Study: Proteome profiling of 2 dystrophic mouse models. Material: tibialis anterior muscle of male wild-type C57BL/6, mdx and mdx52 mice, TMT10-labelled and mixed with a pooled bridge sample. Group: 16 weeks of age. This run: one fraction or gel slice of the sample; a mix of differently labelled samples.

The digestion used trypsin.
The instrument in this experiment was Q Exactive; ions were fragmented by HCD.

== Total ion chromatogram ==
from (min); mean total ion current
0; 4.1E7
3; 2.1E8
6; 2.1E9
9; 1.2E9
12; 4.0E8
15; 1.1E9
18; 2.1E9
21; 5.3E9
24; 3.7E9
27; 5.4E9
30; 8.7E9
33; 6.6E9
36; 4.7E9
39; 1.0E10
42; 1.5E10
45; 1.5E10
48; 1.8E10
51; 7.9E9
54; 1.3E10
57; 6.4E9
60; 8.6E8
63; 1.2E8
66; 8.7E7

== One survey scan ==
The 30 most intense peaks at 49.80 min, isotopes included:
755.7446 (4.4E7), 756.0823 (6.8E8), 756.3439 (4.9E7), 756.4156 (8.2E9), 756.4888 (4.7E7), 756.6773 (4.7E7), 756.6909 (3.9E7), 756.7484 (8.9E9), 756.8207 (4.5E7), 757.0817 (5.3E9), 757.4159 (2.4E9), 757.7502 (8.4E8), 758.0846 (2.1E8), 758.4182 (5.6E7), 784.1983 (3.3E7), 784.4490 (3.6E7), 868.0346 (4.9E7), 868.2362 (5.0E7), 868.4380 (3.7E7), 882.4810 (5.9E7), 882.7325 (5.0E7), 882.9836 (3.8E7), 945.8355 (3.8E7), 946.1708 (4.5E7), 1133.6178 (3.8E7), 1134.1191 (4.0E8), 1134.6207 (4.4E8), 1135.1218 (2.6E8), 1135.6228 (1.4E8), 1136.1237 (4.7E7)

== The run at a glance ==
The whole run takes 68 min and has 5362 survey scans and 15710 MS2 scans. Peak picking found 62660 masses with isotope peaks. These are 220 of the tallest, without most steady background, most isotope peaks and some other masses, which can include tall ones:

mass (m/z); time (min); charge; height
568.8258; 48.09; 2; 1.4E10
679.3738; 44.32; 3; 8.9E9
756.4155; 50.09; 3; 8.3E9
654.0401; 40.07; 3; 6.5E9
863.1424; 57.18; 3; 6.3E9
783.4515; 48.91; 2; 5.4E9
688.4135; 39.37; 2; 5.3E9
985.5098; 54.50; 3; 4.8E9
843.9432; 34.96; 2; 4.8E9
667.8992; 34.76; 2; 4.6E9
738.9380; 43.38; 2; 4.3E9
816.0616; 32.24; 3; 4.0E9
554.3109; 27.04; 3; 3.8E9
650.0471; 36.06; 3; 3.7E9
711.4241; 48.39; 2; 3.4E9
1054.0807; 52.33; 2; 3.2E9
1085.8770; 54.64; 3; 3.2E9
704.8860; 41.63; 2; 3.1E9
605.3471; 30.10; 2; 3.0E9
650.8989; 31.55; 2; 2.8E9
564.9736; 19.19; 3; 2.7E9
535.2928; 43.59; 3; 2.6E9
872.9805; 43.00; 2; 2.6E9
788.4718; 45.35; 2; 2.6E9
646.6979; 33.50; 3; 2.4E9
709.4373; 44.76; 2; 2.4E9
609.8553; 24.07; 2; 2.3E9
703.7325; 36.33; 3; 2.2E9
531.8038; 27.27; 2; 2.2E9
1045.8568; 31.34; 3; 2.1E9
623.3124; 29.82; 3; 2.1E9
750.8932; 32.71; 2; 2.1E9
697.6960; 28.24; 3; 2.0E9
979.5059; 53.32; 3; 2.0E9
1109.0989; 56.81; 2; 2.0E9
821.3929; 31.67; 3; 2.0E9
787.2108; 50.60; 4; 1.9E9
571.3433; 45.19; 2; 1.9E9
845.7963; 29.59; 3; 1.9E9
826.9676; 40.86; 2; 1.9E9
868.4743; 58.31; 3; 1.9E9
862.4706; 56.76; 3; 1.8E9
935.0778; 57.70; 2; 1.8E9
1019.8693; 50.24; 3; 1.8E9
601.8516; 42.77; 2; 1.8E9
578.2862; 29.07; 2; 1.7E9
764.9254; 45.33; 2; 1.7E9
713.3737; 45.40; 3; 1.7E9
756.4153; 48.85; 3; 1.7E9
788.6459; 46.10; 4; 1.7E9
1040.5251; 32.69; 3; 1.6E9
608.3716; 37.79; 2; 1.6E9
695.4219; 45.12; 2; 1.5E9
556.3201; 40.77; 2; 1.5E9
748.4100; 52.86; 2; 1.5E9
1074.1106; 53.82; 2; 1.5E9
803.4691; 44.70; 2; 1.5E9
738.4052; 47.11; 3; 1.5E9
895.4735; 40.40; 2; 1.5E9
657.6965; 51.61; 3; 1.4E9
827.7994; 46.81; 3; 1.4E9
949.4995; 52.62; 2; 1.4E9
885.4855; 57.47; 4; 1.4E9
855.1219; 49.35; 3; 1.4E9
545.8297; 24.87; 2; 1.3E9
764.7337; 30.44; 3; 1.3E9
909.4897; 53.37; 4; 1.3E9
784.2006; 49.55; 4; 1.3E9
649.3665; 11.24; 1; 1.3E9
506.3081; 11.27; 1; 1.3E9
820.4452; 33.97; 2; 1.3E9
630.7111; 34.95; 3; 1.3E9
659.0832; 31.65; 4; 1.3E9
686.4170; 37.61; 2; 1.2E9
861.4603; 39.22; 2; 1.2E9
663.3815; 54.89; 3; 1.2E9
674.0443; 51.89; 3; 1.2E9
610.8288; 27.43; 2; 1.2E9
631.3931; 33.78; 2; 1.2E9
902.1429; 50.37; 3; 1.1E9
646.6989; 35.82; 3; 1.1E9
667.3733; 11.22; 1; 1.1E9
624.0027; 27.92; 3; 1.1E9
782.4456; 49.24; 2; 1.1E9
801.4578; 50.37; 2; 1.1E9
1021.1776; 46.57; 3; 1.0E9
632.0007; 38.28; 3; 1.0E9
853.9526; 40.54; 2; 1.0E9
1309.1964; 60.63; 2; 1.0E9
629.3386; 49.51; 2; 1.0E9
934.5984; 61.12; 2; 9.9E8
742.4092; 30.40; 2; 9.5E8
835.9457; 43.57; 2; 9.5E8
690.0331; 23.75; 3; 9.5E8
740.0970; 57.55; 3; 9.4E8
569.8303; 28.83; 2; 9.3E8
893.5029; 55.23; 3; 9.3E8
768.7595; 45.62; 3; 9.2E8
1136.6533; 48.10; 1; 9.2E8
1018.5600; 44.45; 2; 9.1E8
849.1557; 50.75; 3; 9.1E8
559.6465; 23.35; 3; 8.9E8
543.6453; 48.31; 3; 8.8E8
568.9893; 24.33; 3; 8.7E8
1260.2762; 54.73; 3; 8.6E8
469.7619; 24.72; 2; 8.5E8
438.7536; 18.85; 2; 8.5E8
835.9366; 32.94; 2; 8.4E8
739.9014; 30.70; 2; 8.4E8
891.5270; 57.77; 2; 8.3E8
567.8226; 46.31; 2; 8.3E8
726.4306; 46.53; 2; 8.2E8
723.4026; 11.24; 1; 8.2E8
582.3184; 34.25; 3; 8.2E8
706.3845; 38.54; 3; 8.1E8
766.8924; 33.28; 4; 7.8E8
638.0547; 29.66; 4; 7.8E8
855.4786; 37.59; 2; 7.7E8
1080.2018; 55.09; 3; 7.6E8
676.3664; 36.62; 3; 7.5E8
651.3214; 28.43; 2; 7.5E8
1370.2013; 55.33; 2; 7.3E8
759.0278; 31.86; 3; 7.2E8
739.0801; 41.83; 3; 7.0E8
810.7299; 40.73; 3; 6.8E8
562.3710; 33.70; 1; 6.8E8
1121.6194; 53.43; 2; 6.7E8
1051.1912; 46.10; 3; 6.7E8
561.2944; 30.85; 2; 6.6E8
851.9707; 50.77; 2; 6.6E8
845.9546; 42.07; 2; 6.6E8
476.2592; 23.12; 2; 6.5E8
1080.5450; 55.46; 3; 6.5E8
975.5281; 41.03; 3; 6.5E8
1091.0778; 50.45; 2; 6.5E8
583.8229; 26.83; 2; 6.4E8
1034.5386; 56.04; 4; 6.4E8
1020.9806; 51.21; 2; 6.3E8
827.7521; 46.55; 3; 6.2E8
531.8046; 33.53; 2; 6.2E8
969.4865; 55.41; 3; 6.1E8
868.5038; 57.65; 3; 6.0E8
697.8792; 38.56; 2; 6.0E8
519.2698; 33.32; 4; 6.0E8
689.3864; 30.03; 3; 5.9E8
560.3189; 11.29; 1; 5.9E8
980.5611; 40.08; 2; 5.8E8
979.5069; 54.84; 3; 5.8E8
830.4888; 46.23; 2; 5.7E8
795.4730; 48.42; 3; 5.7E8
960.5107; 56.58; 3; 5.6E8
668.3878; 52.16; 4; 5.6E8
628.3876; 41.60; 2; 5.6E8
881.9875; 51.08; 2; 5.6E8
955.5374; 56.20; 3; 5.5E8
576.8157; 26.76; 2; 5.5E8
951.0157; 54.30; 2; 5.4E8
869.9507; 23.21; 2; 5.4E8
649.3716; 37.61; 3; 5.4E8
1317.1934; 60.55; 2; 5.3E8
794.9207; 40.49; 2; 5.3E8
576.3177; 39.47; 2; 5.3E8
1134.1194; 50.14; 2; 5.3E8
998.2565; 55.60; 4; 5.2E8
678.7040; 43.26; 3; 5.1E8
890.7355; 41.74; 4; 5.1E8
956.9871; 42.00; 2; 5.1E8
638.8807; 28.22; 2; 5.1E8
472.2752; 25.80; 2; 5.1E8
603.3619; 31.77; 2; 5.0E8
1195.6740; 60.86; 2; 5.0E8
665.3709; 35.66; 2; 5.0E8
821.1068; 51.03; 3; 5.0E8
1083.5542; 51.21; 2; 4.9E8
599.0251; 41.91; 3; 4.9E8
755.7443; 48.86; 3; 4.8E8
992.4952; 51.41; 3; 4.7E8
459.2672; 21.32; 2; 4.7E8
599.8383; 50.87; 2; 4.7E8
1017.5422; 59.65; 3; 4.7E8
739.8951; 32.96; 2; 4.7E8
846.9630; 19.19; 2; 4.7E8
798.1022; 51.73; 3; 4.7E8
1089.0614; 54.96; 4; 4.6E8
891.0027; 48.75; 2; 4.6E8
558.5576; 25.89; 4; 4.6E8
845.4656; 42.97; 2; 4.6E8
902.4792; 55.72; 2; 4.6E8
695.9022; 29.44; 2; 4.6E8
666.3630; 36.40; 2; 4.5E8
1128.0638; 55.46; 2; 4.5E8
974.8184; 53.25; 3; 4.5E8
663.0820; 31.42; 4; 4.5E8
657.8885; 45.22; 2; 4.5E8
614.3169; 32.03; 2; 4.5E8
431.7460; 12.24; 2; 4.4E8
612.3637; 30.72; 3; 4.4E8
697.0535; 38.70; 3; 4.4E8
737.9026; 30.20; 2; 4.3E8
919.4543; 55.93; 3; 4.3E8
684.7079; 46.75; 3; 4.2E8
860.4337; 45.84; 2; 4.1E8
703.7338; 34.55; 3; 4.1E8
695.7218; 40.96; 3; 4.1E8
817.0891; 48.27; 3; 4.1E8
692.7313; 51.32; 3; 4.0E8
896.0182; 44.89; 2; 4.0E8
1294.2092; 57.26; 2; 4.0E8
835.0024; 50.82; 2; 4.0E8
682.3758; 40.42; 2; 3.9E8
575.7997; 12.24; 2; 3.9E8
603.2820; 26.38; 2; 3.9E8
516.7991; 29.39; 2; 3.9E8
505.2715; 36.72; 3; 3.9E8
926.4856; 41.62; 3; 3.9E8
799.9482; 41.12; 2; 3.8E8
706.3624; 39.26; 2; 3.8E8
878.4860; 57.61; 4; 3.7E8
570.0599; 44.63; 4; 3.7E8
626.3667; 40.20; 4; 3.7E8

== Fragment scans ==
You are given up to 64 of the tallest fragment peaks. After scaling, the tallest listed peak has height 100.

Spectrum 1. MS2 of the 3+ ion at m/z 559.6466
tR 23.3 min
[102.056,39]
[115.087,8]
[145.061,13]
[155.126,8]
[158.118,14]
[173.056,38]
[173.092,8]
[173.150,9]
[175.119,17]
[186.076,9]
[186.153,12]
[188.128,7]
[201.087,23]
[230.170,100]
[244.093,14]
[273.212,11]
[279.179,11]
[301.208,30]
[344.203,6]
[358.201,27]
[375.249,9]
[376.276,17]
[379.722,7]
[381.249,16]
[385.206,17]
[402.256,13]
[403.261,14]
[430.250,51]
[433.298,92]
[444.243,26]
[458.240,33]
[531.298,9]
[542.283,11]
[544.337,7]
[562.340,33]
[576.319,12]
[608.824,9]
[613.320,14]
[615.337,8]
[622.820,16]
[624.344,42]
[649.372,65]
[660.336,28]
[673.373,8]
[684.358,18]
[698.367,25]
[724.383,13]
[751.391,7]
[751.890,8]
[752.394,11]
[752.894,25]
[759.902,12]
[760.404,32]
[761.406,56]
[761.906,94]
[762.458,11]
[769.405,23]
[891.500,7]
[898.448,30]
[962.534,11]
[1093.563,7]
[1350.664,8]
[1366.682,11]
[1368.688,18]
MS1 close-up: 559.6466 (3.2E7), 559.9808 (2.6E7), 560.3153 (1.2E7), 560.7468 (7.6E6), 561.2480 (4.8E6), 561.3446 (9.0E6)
Peptide: [+229.1629]-AEERAELSEGK[+229.1629]
Reliability: 99%
From: Tropomyosin alpha-1 chain (Tpm1, P58771)
Annotation:
mz,ion
102.056,imm(E)
173.092,internal AE-CO
201.087,internal AE
230.170,intact tag
273.212,a1
301.208,b1
358.201,b4++
376.276,y1
385.206,b5-NH3++
402.256,a2
430.250,b2
433.298,y2
458.240,b6++
531.298,a3
562.340,y3
615.337,y9-H2O++
622.820,b9++
624.344,y9++
649.372,y4
698.367,b4-NH3
762.458,y5
769.405,b5-NH3
891.500,y6
898.448,b6-NH3
962.534,y7

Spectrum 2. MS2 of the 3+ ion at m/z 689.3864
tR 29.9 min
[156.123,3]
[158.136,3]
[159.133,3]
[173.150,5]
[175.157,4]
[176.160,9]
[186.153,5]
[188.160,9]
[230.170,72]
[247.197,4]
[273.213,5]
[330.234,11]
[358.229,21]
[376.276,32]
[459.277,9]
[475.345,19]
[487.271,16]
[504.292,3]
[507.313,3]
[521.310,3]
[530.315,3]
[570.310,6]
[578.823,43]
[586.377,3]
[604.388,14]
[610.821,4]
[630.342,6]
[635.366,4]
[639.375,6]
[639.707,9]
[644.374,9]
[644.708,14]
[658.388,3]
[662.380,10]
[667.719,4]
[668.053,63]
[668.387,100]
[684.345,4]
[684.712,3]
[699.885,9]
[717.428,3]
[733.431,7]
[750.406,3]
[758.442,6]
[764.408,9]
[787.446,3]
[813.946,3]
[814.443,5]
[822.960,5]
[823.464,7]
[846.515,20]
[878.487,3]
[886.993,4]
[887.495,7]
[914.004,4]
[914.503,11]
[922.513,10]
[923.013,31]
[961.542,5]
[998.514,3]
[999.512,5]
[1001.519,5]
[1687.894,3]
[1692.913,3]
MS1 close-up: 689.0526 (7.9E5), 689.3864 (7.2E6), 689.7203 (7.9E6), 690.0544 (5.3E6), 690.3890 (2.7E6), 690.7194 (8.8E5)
Peptide: [+229.1629]-QEM[+15.9949]NK[+229.1629]DLEEVK[+229.1629]
Reliability: 99%
From: Apolipoprotein A-I (Apoa1, Q00623)
Annotation:
mz,ion
230.170,intact tag
330.234,a1
358.229,b1
376.276,y1
459.277,a2
475.345,y2
487.271,b2
570.310,y10+++
586.377,y3-H2O
604.388,y3
610.821,b6++
668.053,precursor-CH4SO+++
668.387,precursor-CH4SO+++ 13C
733.431,y4
846.515,y5
961.542,y6

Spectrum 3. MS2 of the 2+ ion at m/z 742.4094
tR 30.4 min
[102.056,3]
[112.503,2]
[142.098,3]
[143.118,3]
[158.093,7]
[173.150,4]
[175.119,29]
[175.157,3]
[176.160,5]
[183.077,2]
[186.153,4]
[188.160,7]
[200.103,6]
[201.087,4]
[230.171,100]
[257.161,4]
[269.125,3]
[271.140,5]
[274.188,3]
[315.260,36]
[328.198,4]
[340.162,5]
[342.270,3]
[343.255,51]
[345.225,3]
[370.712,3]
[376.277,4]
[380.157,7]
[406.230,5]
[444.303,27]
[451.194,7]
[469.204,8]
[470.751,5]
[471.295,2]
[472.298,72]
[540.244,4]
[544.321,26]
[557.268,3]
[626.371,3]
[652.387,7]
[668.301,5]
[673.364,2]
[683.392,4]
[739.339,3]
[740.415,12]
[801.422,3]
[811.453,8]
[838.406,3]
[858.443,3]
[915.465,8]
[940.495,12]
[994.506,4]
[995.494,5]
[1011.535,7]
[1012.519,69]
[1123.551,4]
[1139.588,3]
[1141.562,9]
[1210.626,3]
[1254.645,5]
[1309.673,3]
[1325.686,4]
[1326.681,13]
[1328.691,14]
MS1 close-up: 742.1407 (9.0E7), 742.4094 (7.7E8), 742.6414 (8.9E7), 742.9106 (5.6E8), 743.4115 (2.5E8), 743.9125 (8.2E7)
Peptide: [+229.1629]-LEPGGGAEAQAVR
Reliability: 99%
From: Filamin-C (Flnc, Q8VHX6)
Annotation:
mz,ion
102.056,imm(E)
158.093,y1-NH3
175.119,y1
183.077,internal AE-H2O
200.103,internal AQ
201.087,internal AE
230.171,intact tag
257.161,y2-NH3
269.125,internal PGGG
271.140,internal AQA
274.188,y2
315.260,a1
328.198,y3-NH3
340.162,internal PGGGA
343.255,b1
345.225,y3
444.303,a2
469.204,internal PGGGAE
472.298,b2
544.321,y5
626.371,b4
673.364,y6
683.392,b5
740.415,b6
801.422,y8
811.453,b7
858.443,y9
915.465,y10
940.495,b8
994.506,y11-H2O
995.494,y11-NH3
1011.535,b9
1012.519,y11
1123.551,y12-H2O
1139.588,b10
1141.562,y12
1210.626,b11

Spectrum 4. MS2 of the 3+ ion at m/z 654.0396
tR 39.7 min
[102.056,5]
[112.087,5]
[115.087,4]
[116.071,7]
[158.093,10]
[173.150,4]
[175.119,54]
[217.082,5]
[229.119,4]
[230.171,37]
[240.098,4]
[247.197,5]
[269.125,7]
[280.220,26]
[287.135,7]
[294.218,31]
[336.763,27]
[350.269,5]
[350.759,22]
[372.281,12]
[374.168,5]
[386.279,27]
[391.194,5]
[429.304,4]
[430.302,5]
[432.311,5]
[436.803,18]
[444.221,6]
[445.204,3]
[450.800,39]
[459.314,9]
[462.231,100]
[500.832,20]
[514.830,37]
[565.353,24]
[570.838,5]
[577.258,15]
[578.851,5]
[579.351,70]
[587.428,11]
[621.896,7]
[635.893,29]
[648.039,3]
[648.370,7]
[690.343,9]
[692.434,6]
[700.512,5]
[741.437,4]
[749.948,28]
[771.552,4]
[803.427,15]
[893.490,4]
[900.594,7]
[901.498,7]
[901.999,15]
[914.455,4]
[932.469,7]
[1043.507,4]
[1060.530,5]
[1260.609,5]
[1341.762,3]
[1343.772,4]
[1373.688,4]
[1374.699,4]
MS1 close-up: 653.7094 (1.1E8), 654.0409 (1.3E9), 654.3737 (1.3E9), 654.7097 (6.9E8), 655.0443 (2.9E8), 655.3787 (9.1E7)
Peptide: [+229.1629]-K[+229.1629]IAEQELLDASER
Reliability: 90%
From: Myosin-1 (Myh1, Q5SX40) (or a close relative)
Annotation:
mz,ion
102.056,imm(E)
112.087,imm(R-NH3)
158.093,y1-NH3
175.119,y1
217.082,internal SE
229.119,internal LD
230.171,intact tag
287.135,y2-NH3
294.218,b1++
350.759,b2++
374.168,y3-NH3
386.279,b3++
391.194,y3
444.221,y4-H2O
445.204,y4-NH3
450.800,b4++
462.231,y4
514.830,b5++
570.838,b6-NH3++
577.258,y5
579.351,b6++
587.428,b1
635.893,b7++
648.039,precursor-H2O+++
648.370,precursor-NH3+++
690.343,y6
692.434,b8++
700.512,b2
741.437,b9-NH3++
749.948,b9++
771.552,b3
803.427,y7
900.594,b4
914.455,y8-H2O
932.469,y8
1043.507,y9-NH3
1060.530,y9
1260.609,y11
1373.688,y12
1374.699,y12 13C

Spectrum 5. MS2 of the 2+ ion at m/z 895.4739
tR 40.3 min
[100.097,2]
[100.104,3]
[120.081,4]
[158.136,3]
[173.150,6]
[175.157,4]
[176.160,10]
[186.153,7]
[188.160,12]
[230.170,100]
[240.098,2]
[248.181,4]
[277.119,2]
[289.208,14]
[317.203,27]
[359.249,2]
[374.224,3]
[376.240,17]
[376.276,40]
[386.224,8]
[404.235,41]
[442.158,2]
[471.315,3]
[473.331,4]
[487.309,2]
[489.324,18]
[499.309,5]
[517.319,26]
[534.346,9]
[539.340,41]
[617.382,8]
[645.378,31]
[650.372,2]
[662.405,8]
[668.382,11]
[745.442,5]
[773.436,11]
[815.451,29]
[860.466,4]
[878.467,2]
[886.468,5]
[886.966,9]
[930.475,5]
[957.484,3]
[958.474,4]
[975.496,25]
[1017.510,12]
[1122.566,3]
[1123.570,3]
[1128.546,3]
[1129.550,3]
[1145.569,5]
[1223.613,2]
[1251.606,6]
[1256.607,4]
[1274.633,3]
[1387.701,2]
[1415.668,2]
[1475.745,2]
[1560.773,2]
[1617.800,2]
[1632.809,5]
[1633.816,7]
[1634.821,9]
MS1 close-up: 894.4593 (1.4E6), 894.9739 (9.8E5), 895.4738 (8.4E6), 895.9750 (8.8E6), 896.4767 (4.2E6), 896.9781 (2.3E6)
Peptide: [+229.1629]-SSLQQSDFEYK[+229.1629]
Reliability: 99%
From: Nebulin (Neb, A0A571BF58)
Annotation:
mz,ion
120.081,imm(F)
230.170,intact tag
277.119,internal FE
289.208,a1
317.203,b1
359.249,y1-NH3
376.240,a2
376.276,y1
386.224,b2-H2O
404.235,b2
489.324,a3
499.309,b3-H2O
517.319,b3
539.340,y2
617.382,a4
645.378,b4
650.372,y3-H2O
668.382,y3
745.442,a5
773.436,b5
815.451,y4
860.466,b6
886.468,precursor-H2O++
886.966,precursor-NH3++
930.475,y5
957.484,b7-H2O
958.474,b7-NH3
975.496,b7
1017.510,y6
1122.566,b8
1123.570,b8 13C
1128.546,y7-NH3
1129.550,y7-NH3 13C
1145.569,y7
1223.613,a9
1251.606,b9
1256.607,y8-NH3

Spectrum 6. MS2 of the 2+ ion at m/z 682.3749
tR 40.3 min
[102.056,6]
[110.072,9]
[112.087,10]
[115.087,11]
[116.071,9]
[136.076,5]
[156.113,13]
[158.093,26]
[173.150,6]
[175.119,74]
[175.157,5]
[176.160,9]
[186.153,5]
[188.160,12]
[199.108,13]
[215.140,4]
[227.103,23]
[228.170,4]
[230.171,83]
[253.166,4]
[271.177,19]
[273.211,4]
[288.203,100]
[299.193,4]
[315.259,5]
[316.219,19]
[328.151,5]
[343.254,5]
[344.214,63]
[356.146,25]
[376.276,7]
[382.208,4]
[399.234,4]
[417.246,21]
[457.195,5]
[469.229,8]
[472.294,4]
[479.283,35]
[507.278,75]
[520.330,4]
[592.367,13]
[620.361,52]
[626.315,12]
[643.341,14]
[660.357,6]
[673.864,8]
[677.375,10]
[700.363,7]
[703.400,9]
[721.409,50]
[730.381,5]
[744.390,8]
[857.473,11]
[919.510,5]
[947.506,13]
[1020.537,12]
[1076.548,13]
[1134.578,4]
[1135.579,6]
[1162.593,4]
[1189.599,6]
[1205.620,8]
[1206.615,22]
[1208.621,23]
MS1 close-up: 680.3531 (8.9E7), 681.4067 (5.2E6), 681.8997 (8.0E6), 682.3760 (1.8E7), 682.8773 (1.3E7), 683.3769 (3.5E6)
Peptide: [+229.1629]-NYITPEELR
Reliability: 99%
From: Alpha-actinin-3 (Actn3, O88990)
Annotation:
mz,ion
102.056,imm(E)
112.087,imm(R-NH3)
136.076,imm(Y)
158.093,y1-NH3
175.119,y1
199.108,internal TP
215.140,internal IT
227.103,internal PE
230.171,intact tag
271.177,y2-NH3
288.203,y2
316.219,a1
328.151,internal TPE
344.214,b1
356.146,internal PEE
399.234,y3-H2O
417.246,y3
457.195,internal TPEE
469.229,internal PEEL
479.283,a2
507.278,b2
592.367,a3
620.361,b3
626.315,y5-NH3
643.341,y5
673.864,precursor-NH3++
703.400,b4-H2O
721.409,b4
744.390,y6
857.473,y7
919.510,a6
947.506,b6
1020.537,y8
1076.548,b7

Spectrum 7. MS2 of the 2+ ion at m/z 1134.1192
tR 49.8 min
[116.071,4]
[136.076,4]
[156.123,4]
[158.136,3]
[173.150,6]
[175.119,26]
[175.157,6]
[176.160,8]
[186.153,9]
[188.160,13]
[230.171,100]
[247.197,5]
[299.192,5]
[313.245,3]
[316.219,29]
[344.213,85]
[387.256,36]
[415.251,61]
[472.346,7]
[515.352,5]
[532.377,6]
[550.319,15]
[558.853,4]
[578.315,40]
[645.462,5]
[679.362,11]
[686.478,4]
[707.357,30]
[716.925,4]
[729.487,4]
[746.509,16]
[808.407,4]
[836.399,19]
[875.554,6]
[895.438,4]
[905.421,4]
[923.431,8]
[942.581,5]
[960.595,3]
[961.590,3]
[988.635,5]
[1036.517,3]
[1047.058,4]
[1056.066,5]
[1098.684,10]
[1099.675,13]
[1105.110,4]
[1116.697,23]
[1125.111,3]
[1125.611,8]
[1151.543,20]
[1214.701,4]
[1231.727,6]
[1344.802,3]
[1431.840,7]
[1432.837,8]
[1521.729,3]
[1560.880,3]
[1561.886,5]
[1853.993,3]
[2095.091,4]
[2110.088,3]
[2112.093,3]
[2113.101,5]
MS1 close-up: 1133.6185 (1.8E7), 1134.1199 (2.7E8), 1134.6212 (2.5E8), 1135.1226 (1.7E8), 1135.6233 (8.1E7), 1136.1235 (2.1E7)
Peptide: [+229.1629]-NAYEESLDQLETLK[+229.1629]R
Reliability: 99%
From: Myosin-4 (Myh4, Q5SX39) (or a close relative)
Annotation:
mz,ion
136.076,imm(Y)
175.119,y1
230.171,intact tag
316.219,a1
344.213,b1
387.256,a2
415.251,b2
515.352,y2-NH3
532.377,y2
550.319,a3
558.853,y7++
578.315,b3
645.462,y3
679.362,a4
707.357,b4
729.487,y4-NH3
746.509,y4
808.407,a5
836.399,b5
875.554,y5
895.438,a6
905.421,b6-H2O
923.431,b6
988.635,y6
1036.517,b7
1047.058,b14++
1098.684,y7-H2O
1099.675,y7-NH3
1116.697,y7
1125.111,precursor-H2O++
1125.611,precursor-NH3++
1151.543,b8
1214.701,y8-NH3
1231.727,y8
1344.802,y9
1431.840,y10
1432.837,y10 13C
1521.729,b11
1560.880,y11
1561.886,y11 13C

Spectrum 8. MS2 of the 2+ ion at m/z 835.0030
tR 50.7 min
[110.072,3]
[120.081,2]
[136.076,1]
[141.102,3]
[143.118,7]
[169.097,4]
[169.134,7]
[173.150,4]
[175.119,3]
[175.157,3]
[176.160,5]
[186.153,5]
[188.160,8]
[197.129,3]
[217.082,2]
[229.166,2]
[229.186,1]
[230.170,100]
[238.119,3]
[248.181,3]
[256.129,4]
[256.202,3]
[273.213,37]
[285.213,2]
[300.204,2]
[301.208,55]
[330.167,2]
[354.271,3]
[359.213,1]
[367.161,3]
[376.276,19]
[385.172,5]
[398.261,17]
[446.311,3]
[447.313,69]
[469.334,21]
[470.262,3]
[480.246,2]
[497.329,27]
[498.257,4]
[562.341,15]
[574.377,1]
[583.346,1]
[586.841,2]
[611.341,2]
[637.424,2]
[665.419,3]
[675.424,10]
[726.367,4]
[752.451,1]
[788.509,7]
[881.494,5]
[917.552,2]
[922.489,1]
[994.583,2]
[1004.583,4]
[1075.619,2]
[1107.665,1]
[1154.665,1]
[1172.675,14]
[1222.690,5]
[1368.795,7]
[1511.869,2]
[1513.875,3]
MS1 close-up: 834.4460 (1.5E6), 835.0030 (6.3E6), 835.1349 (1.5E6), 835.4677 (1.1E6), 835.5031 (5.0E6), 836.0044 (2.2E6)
Peptide: [+229.1629]-APVPASELLDAK[+229.1629]
Reliability: 99%
From: Plectin (Plec, Q9QXS1)
Annotation:
mz,ion
141.102,internal PA-CO
169.097,internal PA
169.134,internal PV-CO
197.129,internal PV
217.082,internal SE
230.170,intact tag
238.119,internal PAS-H2O
256.129,internal PAS
273.213,a1
301.208,b1
330.167,internal SEL
376.276,y1
385.172,internal PASE
398.261,b2
447.313,y2
469.334,a3
497.329,b3
498.257,internal PASEL
562.341,y3
586.841,y9++
611.341,internal PASELL
637.424,a5
665.419,b5
675.424,y4
752.451,b6
788.509,y5
881.494,b7
917.552,y6
994.583,b8
1004.583,y7
1075.619,y8
1107.665,b9
1154.665,y9-H2O
1172.675,y9
1222.690,b10
1368.795,y11

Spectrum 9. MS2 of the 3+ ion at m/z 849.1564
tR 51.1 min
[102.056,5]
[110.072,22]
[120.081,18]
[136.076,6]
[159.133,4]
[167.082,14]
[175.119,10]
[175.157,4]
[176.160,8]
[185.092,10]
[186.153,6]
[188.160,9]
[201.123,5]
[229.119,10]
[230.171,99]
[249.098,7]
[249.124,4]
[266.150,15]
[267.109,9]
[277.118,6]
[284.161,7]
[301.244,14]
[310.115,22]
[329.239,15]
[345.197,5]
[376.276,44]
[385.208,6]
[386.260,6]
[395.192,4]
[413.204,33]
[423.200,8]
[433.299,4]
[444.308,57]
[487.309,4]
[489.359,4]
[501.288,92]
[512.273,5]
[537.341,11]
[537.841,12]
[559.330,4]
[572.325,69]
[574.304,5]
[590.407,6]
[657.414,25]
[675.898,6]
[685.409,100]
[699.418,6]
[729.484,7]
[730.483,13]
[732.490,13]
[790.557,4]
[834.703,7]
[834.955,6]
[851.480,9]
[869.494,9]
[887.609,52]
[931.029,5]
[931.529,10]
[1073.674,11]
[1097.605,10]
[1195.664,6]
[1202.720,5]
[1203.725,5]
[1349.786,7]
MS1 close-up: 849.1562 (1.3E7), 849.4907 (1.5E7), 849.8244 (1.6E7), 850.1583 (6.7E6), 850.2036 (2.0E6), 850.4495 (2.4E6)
Peptide: [+229.1629]-VGDAIPSVEVFEGEPGK[+229.1629]K[+229.1629]
Reliability: 99%
From: Peroxiredoxin-5, mitochondrial (Prdx5, P99029)
Annotation:
mz,ion
102.056,imm(E)
120.081,imm(F)
167.082,internal PS-H2O
185.092,internal PS
201.123,internal VE-CO
229.119,internal VE
230.171,intact tag
249.124,internal FE-CO
266.150,internal PSV-H2O
277.118,internal FE
284.161,internal PSV
301.244,a1
329.239,b1
376.276,y1
386.260,b2
413.204,internal PSVE
444.308,y4++
501.288,b3
512.273,internal PSVEV
537.341,y6++
537.841,y6++ 13C
572.325,b4
657.414,a5
685.409,b5
790.557,y3
851.480,b7-H2O
869.494,b7
887.609,y4
931.029,y13++
931.529,y13++ 13C
1073.674,y6
1097.605,b9
1202.720,y7
1203.725,y7 13C
1349.786,y8

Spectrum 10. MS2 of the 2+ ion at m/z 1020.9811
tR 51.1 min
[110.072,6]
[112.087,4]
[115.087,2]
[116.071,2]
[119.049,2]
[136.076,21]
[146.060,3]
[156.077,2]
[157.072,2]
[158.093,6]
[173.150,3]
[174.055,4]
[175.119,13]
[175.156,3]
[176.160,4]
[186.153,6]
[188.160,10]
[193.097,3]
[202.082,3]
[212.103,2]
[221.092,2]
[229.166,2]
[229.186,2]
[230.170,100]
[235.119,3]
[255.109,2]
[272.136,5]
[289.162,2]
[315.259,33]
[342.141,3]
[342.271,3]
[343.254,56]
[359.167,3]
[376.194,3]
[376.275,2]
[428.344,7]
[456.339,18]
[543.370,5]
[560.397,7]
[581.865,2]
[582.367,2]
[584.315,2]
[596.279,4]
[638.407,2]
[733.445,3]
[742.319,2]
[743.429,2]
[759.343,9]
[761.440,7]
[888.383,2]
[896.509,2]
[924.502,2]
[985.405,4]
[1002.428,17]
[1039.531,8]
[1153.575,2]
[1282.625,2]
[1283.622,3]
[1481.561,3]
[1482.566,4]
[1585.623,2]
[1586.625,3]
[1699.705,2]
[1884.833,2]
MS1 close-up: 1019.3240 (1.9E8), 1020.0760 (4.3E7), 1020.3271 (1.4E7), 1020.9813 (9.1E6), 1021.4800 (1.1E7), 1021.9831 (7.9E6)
Peptide: [+229.1629]-LISW[+31.9898]YDNEYGYSNR
Reliability: 90%
From: Glyceraldehyde-3-phosphate dehydrogenase (Gapdh, P16858)
Annotation:
mz,ion
112.087,imm(R-NH3)
136.076,imm(Y)
158.093,y1-NH3
175.119,y1
193.097,internal YG-CO
202.082,internal SN
221.092,internal YG
230.170,intact tag
272.136,y2-NH3
289.162,y2
315.259,a1
343.254,b1
359.167,y3-NH3
376.194,y3
428.344,a2
456.339,b2
543.370,b3
596.279,y5
733.445,a4
742.319,y6-NH3
743.429,b4-H2O
759.343,y6
761.440,b4
888.383,y7
896.509,a5
924.502,b5
985.405,y8-NH3
1002.428,y8
1039.531,b6
1153.575,b7
1282.625,b8
1283.622,b8 13C
1481.561,y11-NH3
1482.566,y11-NH3 13C
1585.623,y12
1586.625,y12 13C

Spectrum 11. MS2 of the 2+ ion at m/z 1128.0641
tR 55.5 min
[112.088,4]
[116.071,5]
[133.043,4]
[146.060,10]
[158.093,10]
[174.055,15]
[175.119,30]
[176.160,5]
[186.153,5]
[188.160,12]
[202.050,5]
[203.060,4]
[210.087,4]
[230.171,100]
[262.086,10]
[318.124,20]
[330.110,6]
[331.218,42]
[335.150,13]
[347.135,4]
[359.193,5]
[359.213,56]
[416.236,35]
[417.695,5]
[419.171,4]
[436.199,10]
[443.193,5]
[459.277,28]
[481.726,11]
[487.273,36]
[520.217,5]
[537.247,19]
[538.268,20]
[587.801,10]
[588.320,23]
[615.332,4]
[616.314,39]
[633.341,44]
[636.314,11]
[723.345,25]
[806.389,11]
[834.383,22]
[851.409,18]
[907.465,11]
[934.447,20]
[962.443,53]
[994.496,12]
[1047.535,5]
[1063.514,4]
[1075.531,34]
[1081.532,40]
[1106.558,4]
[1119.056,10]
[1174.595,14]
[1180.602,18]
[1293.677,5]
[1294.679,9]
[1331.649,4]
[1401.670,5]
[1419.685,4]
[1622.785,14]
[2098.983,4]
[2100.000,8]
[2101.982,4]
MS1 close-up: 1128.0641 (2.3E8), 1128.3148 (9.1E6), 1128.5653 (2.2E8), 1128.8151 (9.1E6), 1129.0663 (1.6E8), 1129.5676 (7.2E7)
Peptide: [+229.1629]-EGAEW[+31.9898]QLVSSAISVTTC[+57.0215]R
Reliability: 90%
From: Titin (Ttn, A2ASS6)
Annotation:
mz,ion
112.088,imm(R-NH3)
133.043,imm(C(cam))
158.093,y1-NH3
175.119,y1
230.171,intact tag
262.086,internal TC[+57.0215]
318.124,y2-NH3
331.218,a1
335.150,y2
347.135,internal W[+31.9898]Q
359.193,internal SSAI
359.213,b1
416.236,b2
419.171,y3-NH3
436.199,y3
459.277,a3
487.273,b3
520.217,y4-NH3
537.247,y4
588.320,a4
616.314,b4
636.314,y5
723.345,y6
806.389,a5
834.383,b5
907.465,y8
934.447,a6
962.443,b6
994.496,y9
1047.535,a7
1063.514,y10-H2O
1075.531,b7
1081.532,y10
1119.056,precursor-H2O++
1174.595,b8
1180.602,y11
1293.677,y12
1419.685,b11
1622.785,y14-NH3

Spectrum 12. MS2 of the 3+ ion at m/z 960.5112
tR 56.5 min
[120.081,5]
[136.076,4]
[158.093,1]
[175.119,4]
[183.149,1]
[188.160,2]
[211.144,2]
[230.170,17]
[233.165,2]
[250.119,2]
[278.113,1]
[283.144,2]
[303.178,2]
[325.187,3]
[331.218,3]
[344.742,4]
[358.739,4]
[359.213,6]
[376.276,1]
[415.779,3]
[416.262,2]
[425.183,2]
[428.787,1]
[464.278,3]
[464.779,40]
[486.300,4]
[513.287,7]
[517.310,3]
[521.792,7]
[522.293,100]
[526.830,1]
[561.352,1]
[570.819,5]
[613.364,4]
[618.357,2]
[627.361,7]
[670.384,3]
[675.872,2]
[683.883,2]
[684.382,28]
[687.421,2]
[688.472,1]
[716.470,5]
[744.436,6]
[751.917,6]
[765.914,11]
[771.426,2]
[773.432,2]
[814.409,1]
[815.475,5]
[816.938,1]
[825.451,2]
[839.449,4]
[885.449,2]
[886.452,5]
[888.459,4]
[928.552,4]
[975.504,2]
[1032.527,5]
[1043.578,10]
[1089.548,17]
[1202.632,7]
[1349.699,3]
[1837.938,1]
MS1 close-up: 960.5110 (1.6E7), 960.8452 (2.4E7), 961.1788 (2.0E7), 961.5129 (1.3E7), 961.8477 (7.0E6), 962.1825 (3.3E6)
Peptide: [+229.1629]-EK[+229.1629]PDDPLNYFIGGC[+57.0215]AGGLTLGAR
Reliability: 99%
From: NADH dehydrogenase [ubiquinone] 1 alpha subcomplex subunit 11 (Ndufa11, Q9D8B4)
Annotation:
mz,ion
120.081,imm(F)
136.076,imm(Y)
158.093,y1-NH3
175.119,y1
183.149,internal PL-CO
211.144,internal PL
230.170,intact tag
250.119,internal NY-CO
278.113,internal NY
303.178,y3
325.187,internal PLN
331.218,a1
358.739,b2++
359.213,b1
416.262,y4
425.183,internal NYF
464.779,b4++
513.287,b5-H2O++
517.310,y5
522.293,b5++
570.819,b6++
613.364,y6-NH3
618.357,b7-H2O++
627.361,b7++
670.384,y7-NH3
675.872,b8-NH3++
684.382,b8++
687.421,y7
688.472,a2
716.470,b2
744.436,y8
765.914,b9++
815.475,y9
839.449,b10++
928.552,b4
975.504,y10
1032.527,y11
1043.578,b5
1089.548,y12
1202.632,y13
1349.699,y14

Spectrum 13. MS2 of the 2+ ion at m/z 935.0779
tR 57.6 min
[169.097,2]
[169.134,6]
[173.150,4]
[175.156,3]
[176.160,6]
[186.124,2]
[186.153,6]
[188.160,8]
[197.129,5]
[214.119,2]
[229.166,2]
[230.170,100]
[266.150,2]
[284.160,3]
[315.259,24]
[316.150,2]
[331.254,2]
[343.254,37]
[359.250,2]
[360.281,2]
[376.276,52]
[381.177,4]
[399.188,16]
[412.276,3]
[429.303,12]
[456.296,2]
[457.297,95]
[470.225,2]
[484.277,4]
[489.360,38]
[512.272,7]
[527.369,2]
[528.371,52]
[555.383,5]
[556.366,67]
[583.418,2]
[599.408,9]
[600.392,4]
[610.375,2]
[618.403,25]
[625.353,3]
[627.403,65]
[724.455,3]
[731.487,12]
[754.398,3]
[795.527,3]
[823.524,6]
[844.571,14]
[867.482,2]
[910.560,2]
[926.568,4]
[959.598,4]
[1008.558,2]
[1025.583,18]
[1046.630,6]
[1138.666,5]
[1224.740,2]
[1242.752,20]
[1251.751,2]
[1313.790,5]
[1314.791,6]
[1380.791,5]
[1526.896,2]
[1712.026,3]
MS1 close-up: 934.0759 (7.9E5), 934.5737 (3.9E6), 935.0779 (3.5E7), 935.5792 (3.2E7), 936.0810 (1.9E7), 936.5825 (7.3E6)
Peptide: [+229.1629]-LNVAPVSDIIEIK[+229.1629]
Reliability: 99%
From: Electron transfer flavoprotein subunit alpha, mitochondrial (Etfa, Q99LC5)
Annotation:
mz,ion
169.097,internal AP
169.134,internal PV-CO
186.124,internal NV-CO
197.129,internal PV
214.119,internal NV
230.170,intact tag
266.150,internal PVS-H2O
284.160,internal PVS
315.259,a1
316.150,internal SDI
343.254,b1
359.250,y1-NH3
376.276,y1
399.188,internal PVSD
429.303,a2
457.297,b2
489.360,y2
512.272,internal PVSDI
528.371,a3
556.366,b3
599.408,a4
600.392,y3-H2O
610.375,b4-NH3
618.403,y3
625.353,internal PVSDII
627.403,b4
724.455,b5
731.487,y4
795.527,a6
823.524,b6
844.571,y5
910.560,b7
926.568,precursor-NH3++
959.598,y6
1008.558,b8-NH3
1025.583,b8
1046.630,y7
1138.666,b9
1224.740,y9-H2O
1242.752,y9
1251.751,b10
1313.790,y10
1314.791,y10 13C
1380.791,b11
1526.896,y12

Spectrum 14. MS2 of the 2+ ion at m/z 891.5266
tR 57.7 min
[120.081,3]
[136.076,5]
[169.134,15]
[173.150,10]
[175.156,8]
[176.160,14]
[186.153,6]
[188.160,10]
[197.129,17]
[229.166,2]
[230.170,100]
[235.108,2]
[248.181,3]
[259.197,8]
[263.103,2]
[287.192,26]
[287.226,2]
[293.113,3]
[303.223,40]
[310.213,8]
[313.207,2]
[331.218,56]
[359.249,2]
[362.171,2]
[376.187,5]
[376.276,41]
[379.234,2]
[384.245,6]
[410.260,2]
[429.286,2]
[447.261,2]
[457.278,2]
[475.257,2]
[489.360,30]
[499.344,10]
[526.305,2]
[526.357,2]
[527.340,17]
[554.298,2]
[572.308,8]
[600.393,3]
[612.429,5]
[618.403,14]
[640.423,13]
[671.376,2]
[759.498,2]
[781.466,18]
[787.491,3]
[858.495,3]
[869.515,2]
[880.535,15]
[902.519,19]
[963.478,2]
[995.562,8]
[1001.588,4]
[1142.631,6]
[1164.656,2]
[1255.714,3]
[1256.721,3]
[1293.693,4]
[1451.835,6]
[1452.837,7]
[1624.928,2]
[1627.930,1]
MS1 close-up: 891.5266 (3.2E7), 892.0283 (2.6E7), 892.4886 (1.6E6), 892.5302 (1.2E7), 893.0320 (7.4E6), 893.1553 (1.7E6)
Peptide: [+229.1629]-TPVLFDVYEIK[+229.1629]
Reliability: 99%
From: Annexin A11 (Anxa11, P97384)
Annotation:
mz,ion
120.081,imm(F)
136.076,imm(Y)
169.134,internal PV-CO
197.129,internal PV
230.170,intact tag
235.108,internal FD-CO
263.103,internal FD
293.113,internal YE
303.223,a1
310.213,internal PVL
331.218,b1
359.249,y1-NH3
362.171,internal FDV
376.187,internal LFD
376.276,y1
410.260,b2-H2O
457.278,internal PVLF
475.257,internal VLFD
489.360,y2
499.344,a3
527.340,b3
572.308,internal PVLFD
600.393,y3-H2O
612.429,a4
618.403,y3
640.423,b4
671.376,internal PVLFDV
759.498,a5
781.466,y4
787.491,b5
880.535,y5
902.519,b6
995.562,y6
1001.588,b7
1142.631,y7
1164.656,b8
1255.714,y8
1256.721,y8 13C
1293.693,b9
1451.835,y10
1452.837,y10 13C

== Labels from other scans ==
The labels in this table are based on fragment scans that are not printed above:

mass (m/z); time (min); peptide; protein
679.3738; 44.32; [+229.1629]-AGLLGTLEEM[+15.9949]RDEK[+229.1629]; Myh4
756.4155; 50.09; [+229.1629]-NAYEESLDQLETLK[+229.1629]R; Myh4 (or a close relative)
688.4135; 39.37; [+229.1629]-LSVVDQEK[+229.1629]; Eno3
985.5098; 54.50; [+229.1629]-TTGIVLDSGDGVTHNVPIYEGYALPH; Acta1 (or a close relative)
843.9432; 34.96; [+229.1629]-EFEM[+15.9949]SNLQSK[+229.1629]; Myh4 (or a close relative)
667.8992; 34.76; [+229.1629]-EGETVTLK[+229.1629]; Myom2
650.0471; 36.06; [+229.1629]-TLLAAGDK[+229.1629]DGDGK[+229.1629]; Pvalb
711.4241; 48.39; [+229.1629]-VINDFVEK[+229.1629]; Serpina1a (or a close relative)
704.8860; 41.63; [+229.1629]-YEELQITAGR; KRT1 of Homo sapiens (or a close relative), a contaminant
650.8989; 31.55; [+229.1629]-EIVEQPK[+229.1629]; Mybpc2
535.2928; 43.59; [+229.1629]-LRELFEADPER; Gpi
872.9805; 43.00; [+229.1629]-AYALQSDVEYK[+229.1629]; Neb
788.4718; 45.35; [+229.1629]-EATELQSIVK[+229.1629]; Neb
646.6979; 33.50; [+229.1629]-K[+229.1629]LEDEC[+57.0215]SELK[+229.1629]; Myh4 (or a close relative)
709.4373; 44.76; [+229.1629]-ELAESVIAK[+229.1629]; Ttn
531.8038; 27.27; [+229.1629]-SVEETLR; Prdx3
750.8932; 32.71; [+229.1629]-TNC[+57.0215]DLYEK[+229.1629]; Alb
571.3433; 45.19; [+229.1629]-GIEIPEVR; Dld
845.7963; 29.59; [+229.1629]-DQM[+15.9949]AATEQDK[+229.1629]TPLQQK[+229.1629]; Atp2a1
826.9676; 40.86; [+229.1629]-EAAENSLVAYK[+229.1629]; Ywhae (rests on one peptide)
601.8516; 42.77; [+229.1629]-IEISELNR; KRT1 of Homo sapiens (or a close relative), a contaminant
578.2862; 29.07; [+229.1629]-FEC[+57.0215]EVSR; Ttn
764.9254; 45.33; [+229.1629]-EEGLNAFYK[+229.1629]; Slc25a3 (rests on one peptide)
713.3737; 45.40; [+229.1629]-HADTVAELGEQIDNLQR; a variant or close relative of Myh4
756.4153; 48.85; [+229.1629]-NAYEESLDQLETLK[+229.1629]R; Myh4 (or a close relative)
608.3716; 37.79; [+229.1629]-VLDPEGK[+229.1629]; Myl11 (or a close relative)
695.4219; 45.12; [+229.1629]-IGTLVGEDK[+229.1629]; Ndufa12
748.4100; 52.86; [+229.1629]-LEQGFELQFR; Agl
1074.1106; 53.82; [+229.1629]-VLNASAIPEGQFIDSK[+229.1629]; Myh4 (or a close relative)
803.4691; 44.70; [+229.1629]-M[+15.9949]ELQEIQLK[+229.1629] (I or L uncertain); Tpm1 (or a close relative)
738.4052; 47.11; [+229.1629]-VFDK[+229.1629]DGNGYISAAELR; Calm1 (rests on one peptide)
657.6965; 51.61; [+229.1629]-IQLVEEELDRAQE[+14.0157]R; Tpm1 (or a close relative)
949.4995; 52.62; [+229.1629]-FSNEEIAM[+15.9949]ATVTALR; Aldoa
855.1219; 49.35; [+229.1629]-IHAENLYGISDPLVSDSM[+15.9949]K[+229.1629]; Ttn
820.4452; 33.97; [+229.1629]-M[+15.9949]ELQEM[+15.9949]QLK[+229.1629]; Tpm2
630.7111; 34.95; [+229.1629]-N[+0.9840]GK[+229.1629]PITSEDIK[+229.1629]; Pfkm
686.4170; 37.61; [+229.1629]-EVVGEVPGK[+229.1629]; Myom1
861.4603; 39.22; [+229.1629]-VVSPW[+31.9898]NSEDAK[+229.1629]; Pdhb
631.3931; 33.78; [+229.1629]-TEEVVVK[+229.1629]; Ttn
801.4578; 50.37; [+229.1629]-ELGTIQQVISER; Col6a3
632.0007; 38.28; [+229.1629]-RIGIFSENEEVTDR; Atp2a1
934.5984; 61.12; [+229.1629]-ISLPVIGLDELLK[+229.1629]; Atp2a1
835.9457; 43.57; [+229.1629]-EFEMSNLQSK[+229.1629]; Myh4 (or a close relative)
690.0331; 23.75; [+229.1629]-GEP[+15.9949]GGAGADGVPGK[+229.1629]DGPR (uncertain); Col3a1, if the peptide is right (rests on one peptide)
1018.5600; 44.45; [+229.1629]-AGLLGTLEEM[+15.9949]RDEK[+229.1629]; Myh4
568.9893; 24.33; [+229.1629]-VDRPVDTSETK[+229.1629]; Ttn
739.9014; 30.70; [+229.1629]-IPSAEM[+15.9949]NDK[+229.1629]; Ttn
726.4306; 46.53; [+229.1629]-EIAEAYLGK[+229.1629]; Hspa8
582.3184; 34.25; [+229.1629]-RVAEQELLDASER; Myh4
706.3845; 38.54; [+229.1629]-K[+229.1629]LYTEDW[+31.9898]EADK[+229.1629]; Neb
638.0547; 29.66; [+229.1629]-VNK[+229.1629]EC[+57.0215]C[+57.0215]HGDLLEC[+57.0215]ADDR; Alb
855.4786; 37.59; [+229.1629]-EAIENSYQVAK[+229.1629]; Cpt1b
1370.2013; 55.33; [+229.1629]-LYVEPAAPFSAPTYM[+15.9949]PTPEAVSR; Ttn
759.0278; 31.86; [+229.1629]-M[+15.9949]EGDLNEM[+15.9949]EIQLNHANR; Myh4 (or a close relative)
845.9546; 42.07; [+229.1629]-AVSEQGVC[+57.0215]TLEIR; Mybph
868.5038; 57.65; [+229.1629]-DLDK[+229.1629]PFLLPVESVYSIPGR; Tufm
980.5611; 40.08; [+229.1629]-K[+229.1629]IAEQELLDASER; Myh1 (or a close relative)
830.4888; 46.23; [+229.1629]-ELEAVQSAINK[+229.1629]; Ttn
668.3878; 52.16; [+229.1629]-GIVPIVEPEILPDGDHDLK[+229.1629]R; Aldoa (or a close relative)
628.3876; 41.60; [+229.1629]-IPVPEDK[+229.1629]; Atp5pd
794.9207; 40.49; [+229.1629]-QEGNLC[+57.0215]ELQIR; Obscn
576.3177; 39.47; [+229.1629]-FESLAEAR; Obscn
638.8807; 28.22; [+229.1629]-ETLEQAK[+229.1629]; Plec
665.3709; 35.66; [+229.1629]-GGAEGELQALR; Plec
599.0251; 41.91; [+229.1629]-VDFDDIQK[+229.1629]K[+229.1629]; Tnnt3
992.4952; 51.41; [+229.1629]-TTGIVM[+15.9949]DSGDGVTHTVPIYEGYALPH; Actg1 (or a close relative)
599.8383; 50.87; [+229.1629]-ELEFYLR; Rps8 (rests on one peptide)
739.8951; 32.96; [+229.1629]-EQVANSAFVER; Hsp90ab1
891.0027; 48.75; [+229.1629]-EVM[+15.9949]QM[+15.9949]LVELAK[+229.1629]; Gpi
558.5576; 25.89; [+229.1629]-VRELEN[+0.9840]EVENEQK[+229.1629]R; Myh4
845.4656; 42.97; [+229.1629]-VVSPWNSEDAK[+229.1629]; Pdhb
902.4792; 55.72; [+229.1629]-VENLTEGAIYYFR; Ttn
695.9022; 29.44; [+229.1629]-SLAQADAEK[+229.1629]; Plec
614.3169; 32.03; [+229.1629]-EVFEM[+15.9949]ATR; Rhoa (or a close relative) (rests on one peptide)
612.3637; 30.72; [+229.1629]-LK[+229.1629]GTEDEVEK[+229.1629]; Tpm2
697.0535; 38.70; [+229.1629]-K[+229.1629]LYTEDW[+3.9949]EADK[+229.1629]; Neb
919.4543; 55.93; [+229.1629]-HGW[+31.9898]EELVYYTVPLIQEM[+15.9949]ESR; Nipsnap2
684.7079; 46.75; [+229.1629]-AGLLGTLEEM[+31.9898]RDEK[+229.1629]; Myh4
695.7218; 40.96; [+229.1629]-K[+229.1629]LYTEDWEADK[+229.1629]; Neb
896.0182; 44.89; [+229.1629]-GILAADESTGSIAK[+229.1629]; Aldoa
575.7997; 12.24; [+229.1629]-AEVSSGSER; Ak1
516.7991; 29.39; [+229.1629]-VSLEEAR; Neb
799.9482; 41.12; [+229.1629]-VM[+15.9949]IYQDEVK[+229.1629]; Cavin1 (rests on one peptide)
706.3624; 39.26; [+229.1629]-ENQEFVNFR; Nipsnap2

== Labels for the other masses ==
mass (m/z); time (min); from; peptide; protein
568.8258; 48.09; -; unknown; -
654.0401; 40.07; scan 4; [+229.1629]-K[+229.1629]IAEQELLDASER; Myh1 (or a close relative)
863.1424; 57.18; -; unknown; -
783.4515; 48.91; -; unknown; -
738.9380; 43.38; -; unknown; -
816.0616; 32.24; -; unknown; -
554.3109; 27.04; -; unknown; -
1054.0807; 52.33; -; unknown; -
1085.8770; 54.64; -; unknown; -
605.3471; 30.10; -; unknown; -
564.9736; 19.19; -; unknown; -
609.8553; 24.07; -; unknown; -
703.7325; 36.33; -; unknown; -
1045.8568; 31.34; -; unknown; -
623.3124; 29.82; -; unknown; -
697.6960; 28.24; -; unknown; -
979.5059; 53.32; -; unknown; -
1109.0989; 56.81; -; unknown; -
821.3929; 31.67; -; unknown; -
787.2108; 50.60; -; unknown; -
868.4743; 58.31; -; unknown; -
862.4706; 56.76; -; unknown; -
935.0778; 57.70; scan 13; [+229.1629]-LNVAPVSDIIEIK[+229.1629]; Etfa
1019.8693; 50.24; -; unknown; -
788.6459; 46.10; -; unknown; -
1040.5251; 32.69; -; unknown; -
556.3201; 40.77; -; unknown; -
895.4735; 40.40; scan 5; [+229.1629]-SSLQQSDFEYK[+229.1629]; Neb
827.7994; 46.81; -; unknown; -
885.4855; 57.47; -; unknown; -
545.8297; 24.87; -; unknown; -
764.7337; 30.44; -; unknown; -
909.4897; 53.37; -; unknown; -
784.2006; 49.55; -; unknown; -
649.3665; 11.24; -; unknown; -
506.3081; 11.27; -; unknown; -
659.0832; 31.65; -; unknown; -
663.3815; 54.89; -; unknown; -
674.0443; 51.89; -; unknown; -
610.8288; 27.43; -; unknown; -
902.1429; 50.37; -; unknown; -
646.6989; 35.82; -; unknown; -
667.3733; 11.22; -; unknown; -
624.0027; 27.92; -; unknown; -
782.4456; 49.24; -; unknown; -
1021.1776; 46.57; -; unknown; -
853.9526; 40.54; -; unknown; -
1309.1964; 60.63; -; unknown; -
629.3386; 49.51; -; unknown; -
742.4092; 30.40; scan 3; [+229.1629]-LEPGGGAEAQAVR; Flnc
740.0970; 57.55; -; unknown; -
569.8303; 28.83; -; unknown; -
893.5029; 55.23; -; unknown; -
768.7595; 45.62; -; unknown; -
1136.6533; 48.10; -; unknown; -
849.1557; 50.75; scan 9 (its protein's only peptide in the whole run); [+229.1629]-VGDAIPSVEVFEGEPGK[+229.1629]K[+229.1629]; Prdx5 (rests on one peptide)
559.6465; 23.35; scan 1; [+229.1629]-AEERAELSEGK[+229.1629]; Tpm1
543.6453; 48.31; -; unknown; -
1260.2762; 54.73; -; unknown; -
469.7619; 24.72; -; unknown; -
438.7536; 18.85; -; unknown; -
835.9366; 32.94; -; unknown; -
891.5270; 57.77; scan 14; [+229.1629]-TPVLFDVYEIK[+229.1629]; Anxa11
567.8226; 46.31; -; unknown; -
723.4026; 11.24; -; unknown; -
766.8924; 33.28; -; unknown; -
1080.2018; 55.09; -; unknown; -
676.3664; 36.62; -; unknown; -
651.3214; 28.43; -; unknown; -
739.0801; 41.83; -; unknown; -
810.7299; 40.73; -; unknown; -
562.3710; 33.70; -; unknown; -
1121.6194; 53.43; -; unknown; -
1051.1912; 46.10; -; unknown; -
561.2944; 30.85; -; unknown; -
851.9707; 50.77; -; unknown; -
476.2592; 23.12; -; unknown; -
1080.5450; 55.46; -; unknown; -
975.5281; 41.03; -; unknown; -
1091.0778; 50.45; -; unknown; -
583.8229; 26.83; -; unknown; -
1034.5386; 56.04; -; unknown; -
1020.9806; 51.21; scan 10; [+229.1629]-LISW[+31.9898]YDNEYGYSNR; Gapdh
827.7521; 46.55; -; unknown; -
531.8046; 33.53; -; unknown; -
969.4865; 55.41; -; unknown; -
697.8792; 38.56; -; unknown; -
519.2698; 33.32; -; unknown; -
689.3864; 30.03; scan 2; [+229.1629]-QEM[+15.9949]NK[+229.1629]DLEEVK[+229.1629]; Apoa1
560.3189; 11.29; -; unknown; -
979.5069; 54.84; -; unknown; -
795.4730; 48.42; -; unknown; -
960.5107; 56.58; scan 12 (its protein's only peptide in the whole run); [+229.1629]-EK[+229.1629]PDDPLNYFIGGC[+57.0215]AGGLTLGAR; Ndufa11 (rests on one peptide)
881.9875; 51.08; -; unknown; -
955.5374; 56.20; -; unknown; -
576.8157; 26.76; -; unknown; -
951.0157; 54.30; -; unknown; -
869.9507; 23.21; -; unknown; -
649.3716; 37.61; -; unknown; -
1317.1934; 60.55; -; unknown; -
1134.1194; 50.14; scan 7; [+229.1629]-NAYEESLDQLETLK[+229.1629]R; Myh4 (or a close relative)
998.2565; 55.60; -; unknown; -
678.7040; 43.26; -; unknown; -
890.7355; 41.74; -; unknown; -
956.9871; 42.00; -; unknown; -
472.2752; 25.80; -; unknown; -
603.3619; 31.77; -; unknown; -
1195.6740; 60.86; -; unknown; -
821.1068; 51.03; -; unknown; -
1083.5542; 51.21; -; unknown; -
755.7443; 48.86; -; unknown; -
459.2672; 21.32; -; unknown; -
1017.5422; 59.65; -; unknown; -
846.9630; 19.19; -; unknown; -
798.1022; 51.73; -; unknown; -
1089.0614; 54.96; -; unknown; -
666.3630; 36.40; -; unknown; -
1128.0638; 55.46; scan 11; [+229.1629]-EGAEW[+31.9898]QLVSSAISVTTC[+57.0215]R; Ttn
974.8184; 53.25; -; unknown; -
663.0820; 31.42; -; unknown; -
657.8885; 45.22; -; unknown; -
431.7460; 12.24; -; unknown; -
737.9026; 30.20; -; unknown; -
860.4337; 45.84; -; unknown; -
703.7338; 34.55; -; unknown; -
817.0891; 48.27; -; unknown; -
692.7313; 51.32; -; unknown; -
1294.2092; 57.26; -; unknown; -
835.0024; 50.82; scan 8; [+229.1629]-APVPASELLDAK[+229.1629]; Plec
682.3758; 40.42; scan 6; [+229.1629]-NYITPEELR; Actn3
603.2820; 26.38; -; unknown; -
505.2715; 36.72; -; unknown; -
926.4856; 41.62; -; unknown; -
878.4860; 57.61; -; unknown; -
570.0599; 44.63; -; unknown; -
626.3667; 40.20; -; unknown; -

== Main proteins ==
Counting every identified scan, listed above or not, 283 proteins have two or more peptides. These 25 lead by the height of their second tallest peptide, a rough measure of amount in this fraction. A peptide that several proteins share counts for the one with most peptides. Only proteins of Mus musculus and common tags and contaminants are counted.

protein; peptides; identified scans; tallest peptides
Myosin-4 (Myh4, Q5SX39); 95; 198; 8.9E9 8.3E9 7.7E9
Actin, alpha skeletal muscle (Acta1, P68134); 10; 29; 6.9E9 4.8E9 2.3E8
Nebulin (Neb, A0A571BF58); 53; 70; 2.6E9 2.6E9 1.5E9
Keratin, type II cytoskeletal 1 (KRT1, P04264, Homo sapiens), a common contaminant; 6; 7; 3.1E9 1.8E9 4.4E7
Titin (Ttn, A2ASS6); 189; 247; 2.4E9 1.7E9 1.4E9
Tropomyosin alpha-1 chain (Tpm1, P58771); 26; 40; 1.5E9 1.4E9 8.9E8
Sarcoplasmic/endoplasmic reticulum calcium ATPase 1 (Atp2a1, Q8R429); 18; 32; 1.9E9 1.0E9 9.9E8
Albumin (Alb, P07724); 10; 10; 2.1E9 7.8E8 1.9E8
Fructose-bisphosphate aldolase A (Aldoa, P05064); 11; 12; 1.4E9 5.6E8 4.0E8
Obscurin (Obscn, A2AAJ9); 17; 17; 5.3E8 5.3E8 6.2E7
Plectin (Plec, Q9QXS1); 17; 21; 5.1E8 5.0E8 4.6E8
Glucose-6-phosphate isomerase (Gpi, P06745); 7; 13; 2.6E9 4.6E8 8.8E7
Tropomyosin beta chain (Tpm2, P58774); 13; 26; 1.3E9 4.4E8 2.9E8
Protein NipSnap homolog 2 (Nipsnap2, O55126); 2; 9; 4.3E8 3.8E8
Phosphoglucomutase-1 (Pgm1, Q9D0F9); 4; 8; 2.8E9 3.7E8 2.8E8
Myomesin 2 (Myom2, Q14BI5); 11; 15; 4.6E9 3.2E8 1.4E8
Beta-enolase (Eno3, P21550); 7; 11; 5.3E9 2.9E8 9.4E7
Dihydrolipoyl dehydrogenase, mitochondrial (Dld, O08749); 2; 4; 1.9E9 2.7E8
Glycogen phosphorylase, muscle form (Pygm, Q9WUB3); 12; 21; 2.8E8 2.5E8 1.3E8
Myomesin-1 (Myom1, Q62234); 11; 22; 1.2E9 2.4E8 1.5E8
Myosin light chain 1/3, skeletal muscle isoform (Myl1, P05977); 10; 16; 3.2E8 2.2E8 1.1E8
Creatine kinase M-type (Ckm, P07310); 10; 27; 3.7E9 2.1E8 9.3E7
Myosin regulatory light chain 11 (Myl11, P97457); 10; 15; 1.6E9 2.1E8 2.0E8
Desmin (Des, P31001); 13; 18; 2.0E8 1.9E8 7.9E7
Myosin-1 (Myh1, Q5SX40); 29; 56; 6.5E9 1.8E8 1.7E8